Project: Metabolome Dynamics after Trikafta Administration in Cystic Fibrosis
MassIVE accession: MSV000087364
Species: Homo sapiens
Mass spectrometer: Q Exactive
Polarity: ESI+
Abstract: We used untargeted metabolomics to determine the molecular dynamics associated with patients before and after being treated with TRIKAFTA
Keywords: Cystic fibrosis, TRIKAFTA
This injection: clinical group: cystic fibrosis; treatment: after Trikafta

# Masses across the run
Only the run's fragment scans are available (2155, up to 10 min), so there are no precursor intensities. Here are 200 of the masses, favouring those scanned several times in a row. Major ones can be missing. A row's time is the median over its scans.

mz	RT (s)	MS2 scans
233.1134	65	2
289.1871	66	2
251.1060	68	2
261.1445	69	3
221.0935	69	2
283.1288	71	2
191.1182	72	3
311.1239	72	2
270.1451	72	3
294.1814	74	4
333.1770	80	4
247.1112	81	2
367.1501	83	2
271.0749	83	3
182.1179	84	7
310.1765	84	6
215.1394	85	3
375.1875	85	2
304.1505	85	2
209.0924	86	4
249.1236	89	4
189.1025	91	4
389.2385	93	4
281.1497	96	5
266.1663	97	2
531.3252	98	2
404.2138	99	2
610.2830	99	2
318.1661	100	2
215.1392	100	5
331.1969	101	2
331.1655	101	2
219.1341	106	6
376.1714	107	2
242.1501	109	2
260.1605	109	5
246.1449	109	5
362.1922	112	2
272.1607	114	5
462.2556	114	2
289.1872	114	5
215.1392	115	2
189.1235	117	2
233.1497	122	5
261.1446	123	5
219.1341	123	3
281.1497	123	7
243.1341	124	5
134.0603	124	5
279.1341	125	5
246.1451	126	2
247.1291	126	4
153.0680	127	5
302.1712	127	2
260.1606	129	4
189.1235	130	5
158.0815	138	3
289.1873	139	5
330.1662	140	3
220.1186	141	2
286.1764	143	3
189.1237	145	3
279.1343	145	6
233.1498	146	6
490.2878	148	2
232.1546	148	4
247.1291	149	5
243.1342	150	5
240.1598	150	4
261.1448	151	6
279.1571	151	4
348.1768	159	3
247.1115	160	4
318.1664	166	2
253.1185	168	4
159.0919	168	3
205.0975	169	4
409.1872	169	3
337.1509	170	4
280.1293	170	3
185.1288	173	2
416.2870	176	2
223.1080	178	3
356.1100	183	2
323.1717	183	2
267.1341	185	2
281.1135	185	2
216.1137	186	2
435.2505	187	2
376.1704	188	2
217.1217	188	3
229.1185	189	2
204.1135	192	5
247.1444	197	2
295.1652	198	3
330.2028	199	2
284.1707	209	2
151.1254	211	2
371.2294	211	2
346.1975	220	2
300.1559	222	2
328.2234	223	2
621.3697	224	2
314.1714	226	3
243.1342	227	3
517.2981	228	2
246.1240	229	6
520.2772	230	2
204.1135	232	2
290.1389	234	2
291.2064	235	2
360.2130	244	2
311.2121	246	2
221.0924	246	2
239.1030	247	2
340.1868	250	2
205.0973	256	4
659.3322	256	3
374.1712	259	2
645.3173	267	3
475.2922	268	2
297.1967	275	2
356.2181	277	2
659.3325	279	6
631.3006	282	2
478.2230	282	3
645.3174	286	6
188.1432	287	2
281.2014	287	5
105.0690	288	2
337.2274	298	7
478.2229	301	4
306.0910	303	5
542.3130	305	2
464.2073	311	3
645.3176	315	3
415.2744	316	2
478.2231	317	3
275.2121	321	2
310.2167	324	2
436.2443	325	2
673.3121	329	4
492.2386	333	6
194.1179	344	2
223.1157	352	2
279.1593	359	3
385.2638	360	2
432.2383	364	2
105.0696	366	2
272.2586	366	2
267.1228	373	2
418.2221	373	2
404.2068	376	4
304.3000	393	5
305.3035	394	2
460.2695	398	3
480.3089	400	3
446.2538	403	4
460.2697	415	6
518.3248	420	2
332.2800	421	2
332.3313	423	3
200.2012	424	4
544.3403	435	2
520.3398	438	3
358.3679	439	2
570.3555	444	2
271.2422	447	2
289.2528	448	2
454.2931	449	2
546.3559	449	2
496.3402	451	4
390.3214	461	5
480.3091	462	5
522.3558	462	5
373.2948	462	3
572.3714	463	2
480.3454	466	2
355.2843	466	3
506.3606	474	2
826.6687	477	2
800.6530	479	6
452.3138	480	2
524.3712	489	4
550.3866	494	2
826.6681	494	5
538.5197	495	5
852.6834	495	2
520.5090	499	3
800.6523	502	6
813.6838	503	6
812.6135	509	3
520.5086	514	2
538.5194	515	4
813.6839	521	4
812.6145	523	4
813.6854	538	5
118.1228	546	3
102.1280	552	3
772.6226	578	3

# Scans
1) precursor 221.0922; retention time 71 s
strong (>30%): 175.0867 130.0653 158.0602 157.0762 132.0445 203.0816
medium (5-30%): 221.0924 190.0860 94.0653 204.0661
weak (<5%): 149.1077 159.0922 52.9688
[M+H]+ of C11H12N2O3; best candidate, uncertain: Oxindolylalanine, NC(CC1C(=O)Nc2ccccc21)C(=O)O. (p = 0.63).
Candidates for C11H12N2O3 [M+H]+, with the chance of each:
  Oxindolylalanine, NC(CC1C(=O)Nc2ccccc21)C(=O)O, p=0.63
  O=C(O)C1CC2c3ccccc3NOC2N1, p=0.04
  2-(3-amino-2-oxo-3,4-dihydro-1H-quinolin-4-yl)acetic acid, NC1C(=O)Nc2ccccc2C1CC(=O)O, p=0.04
  O=C(O)C1CC2(O)c3ccccc3NC2N1, p=0.03
  none of these, p=0.26
Peak assignments:
  94.0653 = C6H8N+
  130.0653 = C9H8N+ (C2H5NO3 lost)
  132.0445 = C8H6NO+ (C3H7NO2 lost)
  149.1077 = C9H13N2+ (C2O3 lost)
  157.0762 = C10H9N2+ (CH2O2 + H2O lost)
  158.0602 = C10H8NO+ (CH5NO2 lost)
  159.0922 = C10H11N2+ (CH2O3 lost)
  175.0867 = C10H11N2O+ (CH2O2 lost)
  203.0816 = C11H11N2O2+ (H2O lost)
  204.0661 = C11H10NO3+ (NH3 lost)
  221.0924 = C11H13N2O3+ (precursor)

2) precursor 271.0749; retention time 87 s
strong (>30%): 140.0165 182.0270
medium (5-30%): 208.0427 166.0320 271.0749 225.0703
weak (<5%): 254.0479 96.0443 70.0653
[M+H]+ of C11H14N2O4S, probably 3-(Cystein-S-yl)paracetamol, CC(=O)Nc1ccc(O)c(SCC(N)C(=O)O)c1. (p = 0.75). Class: Carboxylic acids and derivatives.
Candidates for C11H14N2O4S [M+H]+, with the chance of each:
  3-(Cystein-S-yl)paracetamol, CC(=O)Nc1ccc(O)c(SCC(N)C(=O)O)c1, p=0.75
  CC(=O)Nc1ccc(O)cc1SCC(N)C(=O)O, p=0.04
  none of these, p=0.21
Peak assignments:
  96.0443 = C5H6NO+
  140.0165 = C6H6NOS+
  166.0320 = C8H8NOS+
  182.0270 = C8H8NO2S+ (C3H7NO2 lost)
  208.0427 = C10H10NO2S+ (CH5NO2 lost)
  254.0479 = C11H12NO4S+ (NH3 lost)
  271.0749 = C11H15N2O4S+ (precursor)

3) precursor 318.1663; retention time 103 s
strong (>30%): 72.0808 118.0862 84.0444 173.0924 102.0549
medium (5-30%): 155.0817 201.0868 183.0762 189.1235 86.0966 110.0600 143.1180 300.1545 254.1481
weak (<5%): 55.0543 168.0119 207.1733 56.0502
[M+H]+ of C13H23N3O6; a weak lead is Glu-Ala-Val, CC(NC(=O)C(N)CCC(=O)O)C(=O)NC(C(=O)O)C(C)C or something close to it. (p = 0.54).
Peak assignments:
  55.0543 = C4H7+
  56.0502 = C3H6N+
  72.0808 = C4H10N+
  84.0444 = C4H6NO+
  86.0966 = C5H12N+
  102.0549 = C4H8NO2+
  110.0600 = C6H8NO+
  118.0862 = C5H12NO2+
  143.1180 = C7H15N2O+
  155.0817 = C7H11N2O2+
  173.0924 = C7H13N2O3+
  183.0762 = C8H11N2O3+
  189.1235 = C8H17N2O3+
  201.0868 = C8H13N2O4+
  300.1545 = C13H22N3O5+ (H2O lost)

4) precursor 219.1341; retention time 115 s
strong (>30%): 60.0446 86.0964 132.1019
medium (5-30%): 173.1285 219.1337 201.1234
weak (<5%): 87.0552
Neutral formula C9H18N2O4 ([M+H]+); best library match Serylleucine, SMILES CC(C)CC(NC(=O)C(N)CO)C(=O)O. A positional isomer or stereoisomer could give the same spectrum.
Peak assignments:
  60.0446 = C2H6NO+
  86.0964 = C5H12N+
  87.0552 = C3H7N2O+
  132.1019 = C6H14NO2+ (C3H5NO2 lost)
  173.1285 = C8H17N2O2+ (CH2O2 lost)
  201.1234 = C9H17N2O3+ (H2O lost)
  219.1337 = C9H19N2O4+ (precursor)

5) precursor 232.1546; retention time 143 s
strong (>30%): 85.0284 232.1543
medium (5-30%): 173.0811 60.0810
C11H22NO4, seen as [M]+: CAR 4:0.
Peak assignments:
  60.0810 = C3H10N+
  85.0284 = C4H5O2+
  173.0811 = C8H13O4+ (C3H9N lost)
  232.1543 = C11H22NO4+ (precursor)

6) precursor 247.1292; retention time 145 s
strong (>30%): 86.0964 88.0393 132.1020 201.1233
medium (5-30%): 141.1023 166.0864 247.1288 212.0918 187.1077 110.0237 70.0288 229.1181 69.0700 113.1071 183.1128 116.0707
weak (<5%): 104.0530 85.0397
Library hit: aspartylleucine; C10H18N2O5; [M+H]+; CC(C)CC(NC(=O)C(N)CC(=O)O)C(=O)O. Regioisomers cannot be ruled out by MS2.
Peak assignments:
  69.0700 = C5H9+
  70.0288 = C3H4NO+
  85.0397 = C3H5N2O+
  86.0964 = C5H12N+
  88.0393 = C3H6NO2+
  110.0237 = C5H4NO2+
  113.1071 = C6H13N2+
  116.0707 = C5H10NO2+
  132.1020 = C6H14NO2+
  141.1023 = C7H13N2O+
  166.0864 = C9H12NO2+
  183.1128 = C9H15N2O2+ (CH2O2 + H2O lost)
  187.1077 = C8H15N2O3+ (C2H4O2 lost)
  201.1233 = C9H17N2O3+ (CH2O2 lost)
  212.0918 = C10H14NO4+ (H2O + NH3 lost)
  229.1181 = C10H17N2O4+ (H2O lost)
  247.1288 = C10H19N2O5+ (precursor)

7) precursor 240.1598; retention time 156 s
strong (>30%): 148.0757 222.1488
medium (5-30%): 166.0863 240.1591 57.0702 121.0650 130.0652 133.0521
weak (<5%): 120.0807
C13H21NO3, seen as [M+H]+. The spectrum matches Salbutamol, CC(C)(C)NCC(O)c1ccc(O)c(CO)c1 (MSI level 2). No standard was run, so an isomer is possible.
Peak assignments:
  57.0702 = C4H9+
  120.0807 = C8H10N+
  121.0650 = C8H9O+
  130.0652 = C9H8N+
  166.0863 = C9H12NO2+ (C4H10O lost)
  222.1488 = C13H20NO2+ (H2O lost)
  240.1591 = C13H22NO3+ (precursor)

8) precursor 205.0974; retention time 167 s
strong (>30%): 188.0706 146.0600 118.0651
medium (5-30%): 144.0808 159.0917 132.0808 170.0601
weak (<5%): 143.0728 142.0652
[M+H]+ of Tryptophan (C11H12N2O2); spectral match. NC(Cc1c[nH]c2ccccc12)C(=O)O. Compound class: Organoheterocyclic compounds / Indoles and derivatives.
Peak assignments:
  118.0651 = C8H8N+ (C3H5NO2 lost)
  132.0808 = C9H10N+ (C2H3NO2 lost)
  142.0652 = C10H8N+ (CH5NO2 lost)
  144.0808 = C10H10N+ (CH3NO2 lost)
  146.0600 = C9H8NO+ (C2H5NO lost)
  159.0917 = C10H11N2+ tryptophan immonium
  170.0601 = C11H8NO+ (H2O + NH3 lost)
  188.0706 = C11H10NO2+ (NH3 lost)

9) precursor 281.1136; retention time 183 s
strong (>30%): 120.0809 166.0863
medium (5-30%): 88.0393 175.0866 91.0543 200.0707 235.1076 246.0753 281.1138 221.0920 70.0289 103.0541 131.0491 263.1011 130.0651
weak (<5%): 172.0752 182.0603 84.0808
Level 2: Asp-Phe | C13H16N2O5 | [M+H]+ | NC(CC(=O)O)C(=O)NC(Cc1ccccc1)C(=O)O. Belongs to Organic acids and derivatives / Carboxylic acids and derivatives.
Peak assignments:
  70.0289 = C3H4NO+
  88.0393 = C3H6NO2+
  91.0543 = C7H7+ benzyl/tropylium
  103.0541 = C8H7+
  120.0809 = C8H10N+ phenylalanine immonium
  130.0651 = C9H8N+
  131.0491 = C9H7O+
  166.0863 = C9H12NO2+
  172.0752 = C11H10NO+
  175.0866 = C10H11N2O+
  182.0603 = C12H8NO+
  200.0707 = C12H10NO2+
  221.0920 = C11H13N2O3+ (C2H4O2 lost)
  235.1076 = C12H15N2O3+ (CH2O2 lost)
  246.0753 = C13H12NO4+ (H2O + NH3 lost)
  281.1138 = C13H17N2O5+ (precursor)

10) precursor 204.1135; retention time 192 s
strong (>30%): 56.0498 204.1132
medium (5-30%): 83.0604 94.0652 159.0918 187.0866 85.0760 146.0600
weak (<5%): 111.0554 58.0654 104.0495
4-Aminoantipyrine, C11H13N3O, [M+H]+, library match (level 2). SMILES c1ccc(-n2c(=O)c(N)c(C)n2C)cc1.
Peak assignments:
  56.0498 = C3H6N+
  58.0654 = C3H8N+
  83.0604 = C4H7N2+
  85.0760 = C4H9N2+
  94.0652 = C6H8N+
  104.0495 = C7H6N+
  111.0554 = C5H7N2O+ (C6H7N lost)
  146.0600 = C9H8NO+ (C2H6N2 lost)
  159.0918 = C10H11N2+ (CH3NO lost)
  187.0866 = C11H11N2O+ (NH3 lost)
  204.1132 = C11H14N3O+ (precursor)

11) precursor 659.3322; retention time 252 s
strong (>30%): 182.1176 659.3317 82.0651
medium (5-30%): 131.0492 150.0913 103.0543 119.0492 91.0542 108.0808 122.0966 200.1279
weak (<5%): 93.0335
[M+H]+ of C38H46N2O8; a weak lead is COC(=O)C1C(OC(=O)C2C(c3ccccc3)C(C(=O)OC3CC4CCC(C3C(=O)OC)N4C)C2c2ccccc2)CC2CCC1N2C or something close to it. (p = 0.51).
Candidates, with the chance of each:
  COC(=O)C1C(OC(=O)C2C(c3ccccc3)C(C(=O)OC3CC4CCC(C3C(=O)OC)N4C)C2c2ccccc2)CC2CCC1N2C as [M+H]+, p=0.27
  COC(=O)C1C(OC(=O)C2C(C(=O)OC3CC4CCC(C3C(=O)OC)N4C)C(c3ccccc3)C2c2ccccc2)CC2CCC1N2C as [M+H]+, p=0.24
  Methylecgonine cinnamate, COC(=O)C1C(OC(=O)C=Cc2ccccc2)CC2CCC1N2C as [2M+H]+, p=0.15
  none of these, p=0.34
Peak assignments:
  82.0651 = C5H8N+
  91.0542 = C7H7+
  103.0543 = C8H7+
  108.0808 = C7H10N+
  119.0492 = C8H7O+
  122.0966 = C8H12N+
  131.0492 = C9H7O+
  150.0913 = C9H12NO+
  182.1176 = C10H16NO2+
  200.1279 = C10H18NO3+
  659.3317 = C38H47N2O8+ (precursor)

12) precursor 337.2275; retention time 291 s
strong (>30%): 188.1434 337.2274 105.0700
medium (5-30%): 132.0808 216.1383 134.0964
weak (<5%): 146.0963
Level 2: C22H28N2O | [M+H]+ | CCC(=O)N(c1ccccc1)C1CCN(CCc2ccccc2)CC1.
Peak assignments:
  105.0700 = C8H9+
  132.0808 = C9H10N+
  134.0964 = C9H12N+
  146.0963 = C10H12N+
  188.1434 = C13H18N+
  216.1383 = C14H18NO+
  337.2274 = C22H29N2O+ (precursor)

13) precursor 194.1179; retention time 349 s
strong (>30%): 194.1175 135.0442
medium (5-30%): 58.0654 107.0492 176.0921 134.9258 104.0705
[M]+ of C11H16NO2; best candidate, uncertain: (4-carboxyphenyl)methyl-trimethylazanium, C[N+](C)(C)Cc1ccc(C(=O)O)cc1. (p = 0.57).
Candidates for C11H16NO2 [M]+, with the chance of each:
  (4-carboxyphenyl)methyl-trimethylazanium, C[N+](C)(C)Cc1ccc(C(=O)O)cc1, p=0.57
  (3-carboxyphenyl)methyl-trimethylazanium, C[N+](C)(C)Cc1cccc(C(=O)O)c1, p=0.06
  none of these, p=0.37
Peak assignments:
  58.0654 = C3H8N+
  104.0705 = C4H10NO2+ (C7H6 lost)
  107.0492 = C7H7O+ (C4H9NO lost)
  135.0442 = C8H7O2+ (C3H9N lost)
  194.1175 = C11H16NO2+ (precursor)

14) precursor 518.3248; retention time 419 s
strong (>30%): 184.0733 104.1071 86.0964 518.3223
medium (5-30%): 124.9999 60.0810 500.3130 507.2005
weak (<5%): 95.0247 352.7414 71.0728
Fragments are those of a lysophosphatidylcholine. Mass fits LPC 18:3, C26H48NO7P, as [M+H]+.
Peak assignments:
  60.0810 = C3H10N+
  86.0964 = C5H12N+
  104.1071 = C5H14NO+
  124.9999 = C2H6O4P+
  184.0733 = C5H15NO4P+
  500.3130 = C26H47NO6P+ (H2O lost)
  518.3223 = C26H49NO7P+ (precursor)

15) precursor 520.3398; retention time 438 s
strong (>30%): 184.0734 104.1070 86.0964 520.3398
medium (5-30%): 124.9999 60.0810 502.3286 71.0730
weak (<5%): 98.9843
[M+H]+ of LPC 18:2, C26H50NO7P (rule-based lipid annotation). Double-bond position and branching are not determined.
Peak assignments:
  60.0810 = C3H10N+
  86.0964 = C5H12N+
  104.1070 = C5H14NO+
  124.9999 = C2H6O4P+
  184.0734 = C5H15NO4P+
  502.3286 = C26H49NO6P+ (H2O lost)
  520.3398 = C26H51NO7P+ (precursor)

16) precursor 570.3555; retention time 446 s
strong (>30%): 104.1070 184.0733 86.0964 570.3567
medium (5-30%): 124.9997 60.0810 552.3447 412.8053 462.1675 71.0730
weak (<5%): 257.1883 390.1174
[M+H]+ of LPC 22:5, C30H52NO7P (rule-based lipid annotation). Double-bond position and branching are not determined.
Peak assignments:
  60.0810 = C3H10N+
  86.0964 = C5H12N+
  104.1070 = C5H14NO+
  124.9997 = C2H6O4P+
  184.0733 = C5H15NO4P+
  552.3447 = C30H51NO6P+ (H2O lost)
  570.3567 = C30H53NO7P+ (precursor)

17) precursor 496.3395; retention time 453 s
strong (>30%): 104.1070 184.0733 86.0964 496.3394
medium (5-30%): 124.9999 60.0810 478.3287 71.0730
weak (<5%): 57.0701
Lipid: LPC 16:0 (C24H50NO7P, [M+H]+). Branching and the place of the chain on the backbone are not determined.
Peak assignments:
  57.0701 = C4H9+
  60.0810 = C3H10N+
  86.0964 = C5H12N+
  104.1070 = C5H14NO+
  124.9999 = C2H6O4P+
  184.0733 = C5H15NO4P+
  478.3287 = C24H49NO6P+ (H2O lost)
  496.3394 = C24H51NO7P+ (precursor)

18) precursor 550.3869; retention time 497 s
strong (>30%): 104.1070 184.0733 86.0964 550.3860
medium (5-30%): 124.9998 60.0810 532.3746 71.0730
LPC 20:1, C28H56NO7P, [M+H]+; lysophosphatidylcholine by its class-specific fragments. Double-bond position and branching are not determined.
Peak assignments:
  60.0810 = C3H10N+
  86.0964 = C5H12N+
  104.1070 = C5H14NO+
  124.9998 = C2H6O4P+
  184.0733 = C5H15NO4P+
  532.3746 = C28H55NO6P+ (H2O lost)
  550.3860 = C28H57NO7P+ (precursor)

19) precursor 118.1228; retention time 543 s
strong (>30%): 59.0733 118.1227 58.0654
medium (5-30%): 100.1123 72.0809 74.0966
[M+H]+ of C6H15NO, probably N,N-Diethylethanolamine, CCN(CC)CCO. (p = 0.85). Class: Organonitrogen compounds.
Candidates for C6H15NO [M+H]+, with the chance of each:
  N,N-Diethylethanolamine, CCN(CC)CCO, p=0.85
  none of these, p=0.15
Peak assignments:
  58.0654 = C3H8N+ (C3H8O lost)
  72.0809 = C4H10N+ (C2H6O lost)
  74.0966 = C4H12N+ (C2H4O lost)
  100.1123 = C6H14N+ (H2O lost)
  118.1227 = C6H16NO+ (precursor)

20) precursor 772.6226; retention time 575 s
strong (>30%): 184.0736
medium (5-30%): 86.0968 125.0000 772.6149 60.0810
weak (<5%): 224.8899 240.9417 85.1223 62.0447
[M+H]+ of PC O-36:2, C44H86NO7P (rule-based lipid annotation). Sum composition; the individual chains are not resolved.
Peak assignments:
  60.0810 = C3H10N+
  86.0968 = C5H12N+
  125.0000 = C2H6O4P+
  184.0736 = C5H15NO4P+
  772.6149 = C44H87NO7P+ (precursor)

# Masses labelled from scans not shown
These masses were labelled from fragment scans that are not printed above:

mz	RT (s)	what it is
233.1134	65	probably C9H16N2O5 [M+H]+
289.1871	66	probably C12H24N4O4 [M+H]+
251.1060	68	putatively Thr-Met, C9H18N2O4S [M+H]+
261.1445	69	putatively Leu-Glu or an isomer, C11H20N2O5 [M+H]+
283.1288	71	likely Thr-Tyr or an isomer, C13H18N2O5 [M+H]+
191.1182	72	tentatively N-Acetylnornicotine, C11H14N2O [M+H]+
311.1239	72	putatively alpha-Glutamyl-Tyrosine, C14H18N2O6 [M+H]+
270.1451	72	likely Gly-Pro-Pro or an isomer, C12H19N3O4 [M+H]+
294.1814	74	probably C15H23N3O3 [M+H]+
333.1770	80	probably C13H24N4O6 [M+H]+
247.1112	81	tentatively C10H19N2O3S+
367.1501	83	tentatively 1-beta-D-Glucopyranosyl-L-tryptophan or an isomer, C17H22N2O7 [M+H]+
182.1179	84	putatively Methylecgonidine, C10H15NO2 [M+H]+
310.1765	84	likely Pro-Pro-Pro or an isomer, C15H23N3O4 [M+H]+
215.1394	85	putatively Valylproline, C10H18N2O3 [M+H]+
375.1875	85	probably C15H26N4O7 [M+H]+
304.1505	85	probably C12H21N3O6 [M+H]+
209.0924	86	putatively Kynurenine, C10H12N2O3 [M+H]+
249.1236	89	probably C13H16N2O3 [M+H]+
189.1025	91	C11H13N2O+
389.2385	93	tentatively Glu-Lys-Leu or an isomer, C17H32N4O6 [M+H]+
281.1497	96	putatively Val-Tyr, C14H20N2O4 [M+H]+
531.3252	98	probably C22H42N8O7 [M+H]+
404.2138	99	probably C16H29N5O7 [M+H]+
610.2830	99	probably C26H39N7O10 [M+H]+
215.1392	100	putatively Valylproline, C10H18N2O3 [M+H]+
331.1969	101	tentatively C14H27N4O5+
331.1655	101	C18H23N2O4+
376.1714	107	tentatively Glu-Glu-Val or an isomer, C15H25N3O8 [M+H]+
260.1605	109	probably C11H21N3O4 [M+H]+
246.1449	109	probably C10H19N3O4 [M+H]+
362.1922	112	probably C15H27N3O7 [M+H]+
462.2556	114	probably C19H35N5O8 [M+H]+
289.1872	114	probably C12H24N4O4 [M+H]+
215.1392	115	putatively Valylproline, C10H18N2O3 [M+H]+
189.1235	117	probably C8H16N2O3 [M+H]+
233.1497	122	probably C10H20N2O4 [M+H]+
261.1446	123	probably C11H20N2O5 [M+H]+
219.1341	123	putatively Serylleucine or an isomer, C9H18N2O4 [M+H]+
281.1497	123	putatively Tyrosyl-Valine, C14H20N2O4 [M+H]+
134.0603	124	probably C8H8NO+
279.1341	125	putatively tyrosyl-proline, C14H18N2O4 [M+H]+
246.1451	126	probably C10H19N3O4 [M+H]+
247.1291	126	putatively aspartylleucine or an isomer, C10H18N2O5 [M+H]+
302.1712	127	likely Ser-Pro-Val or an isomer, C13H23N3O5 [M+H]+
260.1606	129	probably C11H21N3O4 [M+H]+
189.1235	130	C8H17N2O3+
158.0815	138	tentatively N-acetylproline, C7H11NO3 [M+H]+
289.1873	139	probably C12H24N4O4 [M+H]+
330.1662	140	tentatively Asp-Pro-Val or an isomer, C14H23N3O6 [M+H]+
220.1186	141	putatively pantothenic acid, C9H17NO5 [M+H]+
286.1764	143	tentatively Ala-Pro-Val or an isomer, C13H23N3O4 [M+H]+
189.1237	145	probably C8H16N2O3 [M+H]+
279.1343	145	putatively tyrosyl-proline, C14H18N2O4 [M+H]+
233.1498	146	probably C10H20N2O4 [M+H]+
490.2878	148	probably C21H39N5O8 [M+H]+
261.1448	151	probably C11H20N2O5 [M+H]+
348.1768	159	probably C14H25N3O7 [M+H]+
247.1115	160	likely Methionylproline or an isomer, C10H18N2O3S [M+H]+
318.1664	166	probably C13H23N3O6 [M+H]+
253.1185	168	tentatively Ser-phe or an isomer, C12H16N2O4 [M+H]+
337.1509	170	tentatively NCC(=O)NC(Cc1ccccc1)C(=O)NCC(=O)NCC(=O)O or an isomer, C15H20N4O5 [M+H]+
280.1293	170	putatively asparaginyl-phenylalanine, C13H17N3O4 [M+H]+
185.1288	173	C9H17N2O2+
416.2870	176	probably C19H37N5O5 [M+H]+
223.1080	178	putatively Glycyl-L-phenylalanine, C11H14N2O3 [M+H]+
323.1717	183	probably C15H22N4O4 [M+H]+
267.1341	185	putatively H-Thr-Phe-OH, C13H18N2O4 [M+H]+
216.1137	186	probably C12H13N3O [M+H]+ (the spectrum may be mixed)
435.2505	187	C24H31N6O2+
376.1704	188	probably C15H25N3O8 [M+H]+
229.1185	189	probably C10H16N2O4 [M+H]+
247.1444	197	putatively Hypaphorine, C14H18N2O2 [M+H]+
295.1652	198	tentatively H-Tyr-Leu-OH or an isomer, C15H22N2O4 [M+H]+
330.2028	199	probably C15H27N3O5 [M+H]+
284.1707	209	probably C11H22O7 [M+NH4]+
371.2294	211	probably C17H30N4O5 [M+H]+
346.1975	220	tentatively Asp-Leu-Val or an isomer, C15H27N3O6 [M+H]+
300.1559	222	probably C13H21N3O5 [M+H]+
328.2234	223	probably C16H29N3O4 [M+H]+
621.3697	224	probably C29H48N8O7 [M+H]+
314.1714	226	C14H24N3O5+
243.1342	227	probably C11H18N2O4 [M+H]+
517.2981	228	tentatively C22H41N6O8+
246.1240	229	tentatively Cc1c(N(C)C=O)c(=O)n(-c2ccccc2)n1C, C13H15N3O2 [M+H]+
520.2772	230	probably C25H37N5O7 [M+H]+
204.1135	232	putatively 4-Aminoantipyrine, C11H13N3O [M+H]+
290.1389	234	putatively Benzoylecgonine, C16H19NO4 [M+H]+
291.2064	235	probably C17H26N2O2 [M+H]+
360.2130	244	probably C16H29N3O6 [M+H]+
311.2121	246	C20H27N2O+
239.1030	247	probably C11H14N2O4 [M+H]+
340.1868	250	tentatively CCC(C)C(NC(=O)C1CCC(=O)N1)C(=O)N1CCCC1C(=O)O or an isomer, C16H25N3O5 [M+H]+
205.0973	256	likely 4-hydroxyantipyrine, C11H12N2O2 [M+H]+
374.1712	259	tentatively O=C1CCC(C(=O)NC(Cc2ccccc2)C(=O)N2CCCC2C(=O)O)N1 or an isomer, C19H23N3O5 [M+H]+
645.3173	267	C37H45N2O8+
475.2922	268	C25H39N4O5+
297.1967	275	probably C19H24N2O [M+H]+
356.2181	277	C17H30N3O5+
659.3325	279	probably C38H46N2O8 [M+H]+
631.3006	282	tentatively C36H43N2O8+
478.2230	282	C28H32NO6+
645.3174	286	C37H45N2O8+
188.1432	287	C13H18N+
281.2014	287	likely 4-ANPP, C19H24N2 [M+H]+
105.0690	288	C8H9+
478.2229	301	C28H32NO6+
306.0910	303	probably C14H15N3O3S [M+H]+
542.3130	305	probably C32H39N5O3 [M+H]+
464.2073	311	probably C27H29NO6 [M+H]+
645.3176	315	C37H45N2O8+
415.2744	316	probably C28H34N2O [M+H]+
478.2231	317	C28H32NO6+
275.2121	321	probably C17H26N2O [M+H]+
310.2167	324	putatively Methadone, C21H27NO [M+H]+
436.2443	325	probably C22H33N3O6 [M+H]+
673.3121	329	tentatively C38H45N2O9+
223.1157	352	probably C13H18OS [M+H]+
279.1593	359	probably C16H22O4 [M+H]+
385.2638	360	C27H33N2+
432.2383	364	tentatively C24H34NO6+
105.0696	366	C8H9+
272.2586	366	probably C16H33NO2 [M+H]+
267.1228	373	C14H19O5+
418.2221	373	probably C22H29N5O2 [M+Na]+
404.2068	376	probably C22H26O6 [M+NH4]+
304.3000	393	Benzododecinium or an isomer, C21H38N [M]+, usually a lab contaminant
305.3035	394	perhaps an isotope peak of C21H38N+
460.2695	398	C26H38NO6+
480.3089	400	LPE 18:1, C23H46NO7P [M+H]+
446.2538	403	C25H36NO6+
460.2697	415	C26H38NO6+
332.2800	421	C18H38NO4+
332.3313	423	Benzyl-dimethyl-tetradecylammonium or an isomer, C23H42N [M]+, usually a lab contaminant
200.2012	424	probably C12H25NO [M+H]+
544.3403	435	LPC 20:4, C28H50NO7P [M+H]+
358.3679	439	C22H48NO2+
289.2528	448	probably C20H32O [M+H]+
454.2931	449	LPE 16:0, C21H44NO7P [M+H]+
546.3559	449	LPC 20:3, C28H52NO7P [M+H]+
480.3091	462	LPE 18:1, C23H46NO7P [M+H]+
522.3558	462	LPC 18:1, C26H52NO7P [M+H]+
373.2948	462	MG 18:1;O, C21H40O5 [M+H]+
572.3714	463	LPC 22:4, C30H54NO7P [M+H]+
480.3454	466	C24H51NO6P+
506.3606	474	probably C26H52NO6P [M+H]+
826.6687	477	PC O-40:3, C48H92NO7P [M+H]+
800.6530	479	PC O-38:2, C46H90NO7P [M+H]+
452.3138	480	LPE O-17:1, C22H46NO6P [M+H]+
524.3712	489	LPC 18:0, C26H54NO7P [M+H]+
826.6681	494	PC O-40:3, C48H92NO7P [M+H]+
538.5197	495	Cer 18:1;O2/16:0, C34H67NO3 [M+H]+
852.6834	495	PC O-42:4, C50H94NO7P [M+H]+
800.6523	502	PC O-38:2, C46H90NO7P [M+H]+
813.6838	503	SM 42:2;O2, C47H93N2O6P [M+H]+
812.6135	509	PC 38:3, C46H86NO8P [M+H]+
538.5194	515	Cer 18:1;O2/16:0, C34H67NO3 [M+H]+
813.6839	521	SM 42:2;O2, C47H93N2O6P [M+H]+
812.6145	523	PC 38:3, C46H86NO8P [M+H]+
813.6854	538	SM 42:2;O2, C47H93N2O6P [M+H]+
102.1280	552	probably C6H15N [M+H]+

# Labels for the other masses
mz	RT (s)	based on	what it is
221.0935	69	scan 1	tentatively Oxindolylalanine, C11H12N2O3 [M+H]+
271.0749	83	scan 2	likely 3-(Cystein-S-yl)paracetamol, C11H14N2O4S [M+H]+
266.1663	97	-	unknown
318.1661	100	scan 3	tentatively Glu-Ala-Val or an isomer, C13H23N3O6 [M+H]+
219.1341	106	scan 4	putatively Serylleucine or an isomer, C9H18N2O4 [M+H]+
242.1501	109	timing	probably [M+H-H2O]+ of the molecule that gives 260.1605 (C11H21N3O4)
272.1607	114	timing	probably [M+H-NH3]+ of the molecule that gives 289.1872 (C12H24N4O4)
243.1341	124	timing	probably [M+H-NH3]+ of the molecule that gives 260.1606 (C11H21N3O4)
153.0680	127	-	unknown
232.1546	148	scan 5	putatively CAR 4:0, C11H22NO4 [M]+
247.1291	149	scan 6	putatively aspartylleucine or an isomer, C10H18N2O5 [M+H]+
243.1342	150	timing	probably [M+H-H2O]+ of the molecule that gives 261.1448 (C11H20N2O5)
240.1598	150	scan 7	putatively Salbutamol, C13H21NO3 [M+H]+
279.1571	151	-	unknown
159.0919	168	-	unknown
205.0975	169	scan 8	putatively Tryptophan, C11H12N2O2 [M+H]+
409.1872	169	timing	probably [2M+H]+ of the molecule that gives 205.0975 (putatively Tryptophan)
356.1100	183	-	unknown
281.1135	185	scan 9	putatively Asp-Phe, C13H16N2O5 [M+H]+
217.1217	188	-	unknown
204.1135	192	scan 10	putatively 4-Aminoantipyrine, C11H13N3O [M+H]+
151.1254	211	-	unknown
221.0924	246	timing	probably [M+H-H2O]+ of the molecule that gives 239.1030 (C11H14N2O4)
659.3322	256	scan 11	tentatively COC(=O)C1C(OC(=O)C2C(c3ccccc3)C(C(=O)OC3CC4CCC(C3C(=O)OC)N4C)C2c2ccccc2)CC2CCC1N2C or an isomer, C38H46N2O8 [M+H]+
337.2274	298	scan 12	putatively CCC(=O)N(c1ccccc1)C1CCN(CCc2ccccc2)CC1, C22H28N2O [M+H]+
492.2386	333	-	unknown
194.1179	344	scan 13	tentatively (4-carboxyphenyl)methyl-trimethylazanium, C11H16NO2 [M]+, usually a lab contaminant
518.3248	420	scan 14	LPC 18:3, C26H48NO7P [M+H]+
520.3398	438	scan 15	LPC 18:2, C26H50NO7P [M+H]+
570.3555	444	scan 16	LPC 22:5, C30H52NO7P [M+H]+
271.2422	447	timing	probably [M+H-H2O]+ of the molecule that gives 289.2528 (C20H32O)
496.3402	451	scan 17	LPC 16:0, C24H50NO7P [M+H]+
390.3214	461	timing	probably [M+NH4]+ of the molecule that gives 373.2948 (MG 18:1;O)
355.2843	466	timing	probably [M+H-H2O]+ of the molecule that gives 373.2948 (MG 18:1;O)
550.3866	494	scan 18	LPC 20:1, C28H56NO7P [M+H]+
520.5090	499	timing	probably [M+H-H2O]+ of the molecule that gives 538.5197 (Cer 18:1;O2/16:0)
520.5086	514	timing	probably [M+H-H2O]+ of the molecule that gives 538.5194 (Cer 18:1;O2/16:0)
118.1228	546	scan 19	likely N,N-Diethylethanolamine, C6H15NO [M+H]+, usually a lab contaminant
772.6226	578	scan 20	PC O-36:2, C44H86NO7P [M+H]+

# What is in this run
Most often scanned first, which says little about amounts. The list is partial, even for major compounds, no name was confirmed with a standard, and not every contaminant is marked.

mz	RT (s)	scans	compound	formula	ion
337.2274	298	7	putatively CCC(=O)N(c1ccccc1)C1CCN(CCc2ccccc2)CC1	C22H28N2O	[M+H]+
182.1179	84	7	putatively Methylecgonidine	C10H15NO2	[M+H]+
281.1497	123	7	putatively Tyrosyl-Valine	C14H20N2O4	[M+H]+
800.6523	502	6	PC O-38:2	C46H90NO7P	[M+H]+
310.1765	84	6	likely Pro-Pro-Pro or an isomer	C15H23N3O4	[M+H]+
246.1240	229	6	tentatively Cc1c(N(C)C=O)c(=O)n(-c2ccccc2)n1C	C13H15N3O2	[M+H]+
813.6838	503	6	SM 42:2;O2	C47H93N2O6P	[M+H]+
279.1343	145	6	putatively tyrosyl-proline	C14H18N2O4	[M+H]+
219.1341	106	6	putatively Serylleucine or an isomer	C9H18N2O4	[M+H]+
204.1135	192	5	putatively 4-Aminoantipyrine	C11H13N3O	[M+H]+
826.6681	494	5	PC O-40:3	C48H92NO7P	[M+H]+
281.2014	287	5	likely 4-ANPP	C19H24N2	[M+H]+
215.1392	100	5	putatively Valylproline	C10H18N2O3	[M+H]+
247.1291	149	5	putatively aspartylleucine or an isomer	C10H18N2O5	[M+H]+
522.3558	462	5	LPC 18:1	C26H52NO7P	[M+H]+
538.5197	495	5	Cer 18:1;O2/16:0	C34H67NO3	[M+H]+
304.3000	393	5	Benzododecinium or an isomer, usually a lab contaminant	C21H38N	[M]+
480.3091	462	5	LPE 18:1	C23H46NO7P	[M+H]+
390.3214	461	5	MG 18:1;O	C21H40O5	probably [M+NH4]+
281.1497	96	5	putatively Val-Tyr	C14H20N2O4	[M+H]+
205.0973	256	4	likely 4-hydroxyantipyrine	C11H12N2O2	[M+H]+
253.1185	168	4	tentatively Ser-phe or an isomer	C12H16N2O4	[M+H]+
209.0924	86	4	putatively Kynurenine	C10H12N2O3	[M+H]+
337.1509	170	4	tentatively NCC(=O)NC(Cc1ccccc1)C(=O)NCC(=O)NCC(=O)O or an isomer	C15H20N4O5	[M+H]+
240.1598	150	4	putatively Salbutamol	C13H21NO3	[M+H]+
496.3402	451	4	LPC 16:0	C24H50NO7P	[M+H]+
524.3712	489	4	LPC 18:0	C26H54NO7P	[M+H]+
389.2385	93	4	tentatively Glu-Lys-Leu or an isomer	C17H32N4O6	[M+H]+
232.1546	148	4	putatively CAR 4:0	C11H22NO4	[M]+
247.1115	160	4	likely Methionylproline or an isomer	C10H18N2O3S	[M+H]+
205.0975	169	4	putatively Tryptophan	C11H12N2O2	[M+H]+
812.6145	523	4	PC 38:3	C46H86NO8P	[M+H]+
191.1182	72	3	tentatively N-Acetylnornicotine	C11H14N2O	[M+H]+
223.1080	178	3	putatively Glycyl-L-phenylalanine	C11H14N2O3	[M+H]+
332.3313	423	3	Benzyl-dimethyl-tetradecylammonium or an isomer, usually a lab contaminant	C23H42N	[M]+
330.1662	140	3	tentatively Asp-Pro-Val or an isomer	C14H23N3O6	[M+H]+
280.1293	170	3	putatively asparaginyl-phenylalanine	C13H17N3O4	[M+H]+
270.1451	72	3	likely Gly-Pro-Pro or an isomer	C12H19N3O4	[M+H]+
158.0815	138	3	tentatively N-acetylproline	C7H11NO3	[M+H]+
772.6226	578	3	PC O-36:2	C44H86NO7P	[M+H]+
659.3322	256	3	tentatively COC(=O)C1C(OC(=O)C2C(c3ccccc3)C(C(=O)OC3CC4CCC(C3C(=O)OC)N4C)C2c2ccccc2)CC2CCC1N2C or an isomer	C38H46N2O8	[M+H]+
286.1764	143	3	tentatively Ala-Pro-Val or an isomer	C13H23N3O4	[M+H]+
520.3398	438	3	LPC 18:2	C26H50NO7P	[M+H]+
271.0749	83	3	likely 3-(Cystein-S-yl)paracetamol	C11H14N2O4S	[M+H]+
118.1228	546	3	likely N,N-Diethylethanolamine, usually a lab contaminant	C6H15NO	[M+H]+
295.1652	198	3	tentatively H-Tyr-Leu-OH or an isomer	C15H22N2O4	[M+H]+
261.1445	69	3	putatively Leu-Glu or an isomer	C11H20N2O5	[M+H]+
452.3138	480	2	LPE O-17:1	C22H46NO6P	[M+H]+
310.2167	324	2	putatively Methadone	C21H27NO	[M+H]+
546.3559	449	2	LPC 20:3	C28H52NO7P	[M+H]+
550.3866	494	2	LPC 20:1	C28H56NO7P	[M+H]+
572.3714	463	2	LPC 22:4	C30H54NO7P	[M+H]+
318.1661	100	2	tentatively Glu-Ala-Val or an isomer	C13H23N3O6	[M+H]+
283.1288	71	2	likely Thr-Tyr or an isomer	C13H18N2O5	[M+H]+
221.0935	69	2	tentatively Oxindolylalanine	C11H12N2O3	[M+H]+
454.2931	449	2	LPE 16:0	C21H44NO7P	[M+H]+
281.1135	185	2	putatively Asp-Phe	C13H16N2O5	[M+H]+
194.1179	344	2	tentatively (4-carboxyphenyl)methyl-trimethylazanium, usually a lab contaminant	C11H16NO2	[M]+
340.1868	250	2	tentatively CCC(C)C(NC(=O)C1CCC(=O)N1)C(=O)N1CCCC1C(=O)O or an isomer	C16H25N3O5	[M+H]+
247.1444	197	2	putatively Hypaphorine	C14H18N2O2	[M+H]+
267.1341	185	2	putatively H-Thr-Phe-OH	C13H18N2O4	[M+H]+
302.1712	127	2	likely Ser-Pro-Val or an isomer	C13H23N3O5	[M+H]+
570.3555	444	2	LPC 22:5	C30H52NO7P	[M+H]+
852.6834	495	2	PC O-42:4	C50H94NO7P	[M+H]+
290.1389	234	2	putatively Benzoylecgonine	C16H19NO4	[M+H]+
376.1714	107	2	tentatively Glu-Glu-Val or an isomer	C15H25N3O8	[M+H]+
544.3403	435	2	LPC 20:4	C28H50NO7P	[M+H]+
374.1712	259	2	tentatively O=C1CCC(C(=O)NC(Cc2ccccc2)C(=O)N2CCCC2C(=O)O)N1 or an isomer	C19H23N3O5	[M+H]+
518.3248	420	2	LPC 18:3	C26H48NO7P	[M+H]+
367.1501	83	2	tentatively 1-beta-D-Glucopyranosyl-L-tryptophan or an isomer	C17H22N2O7	[M+H]+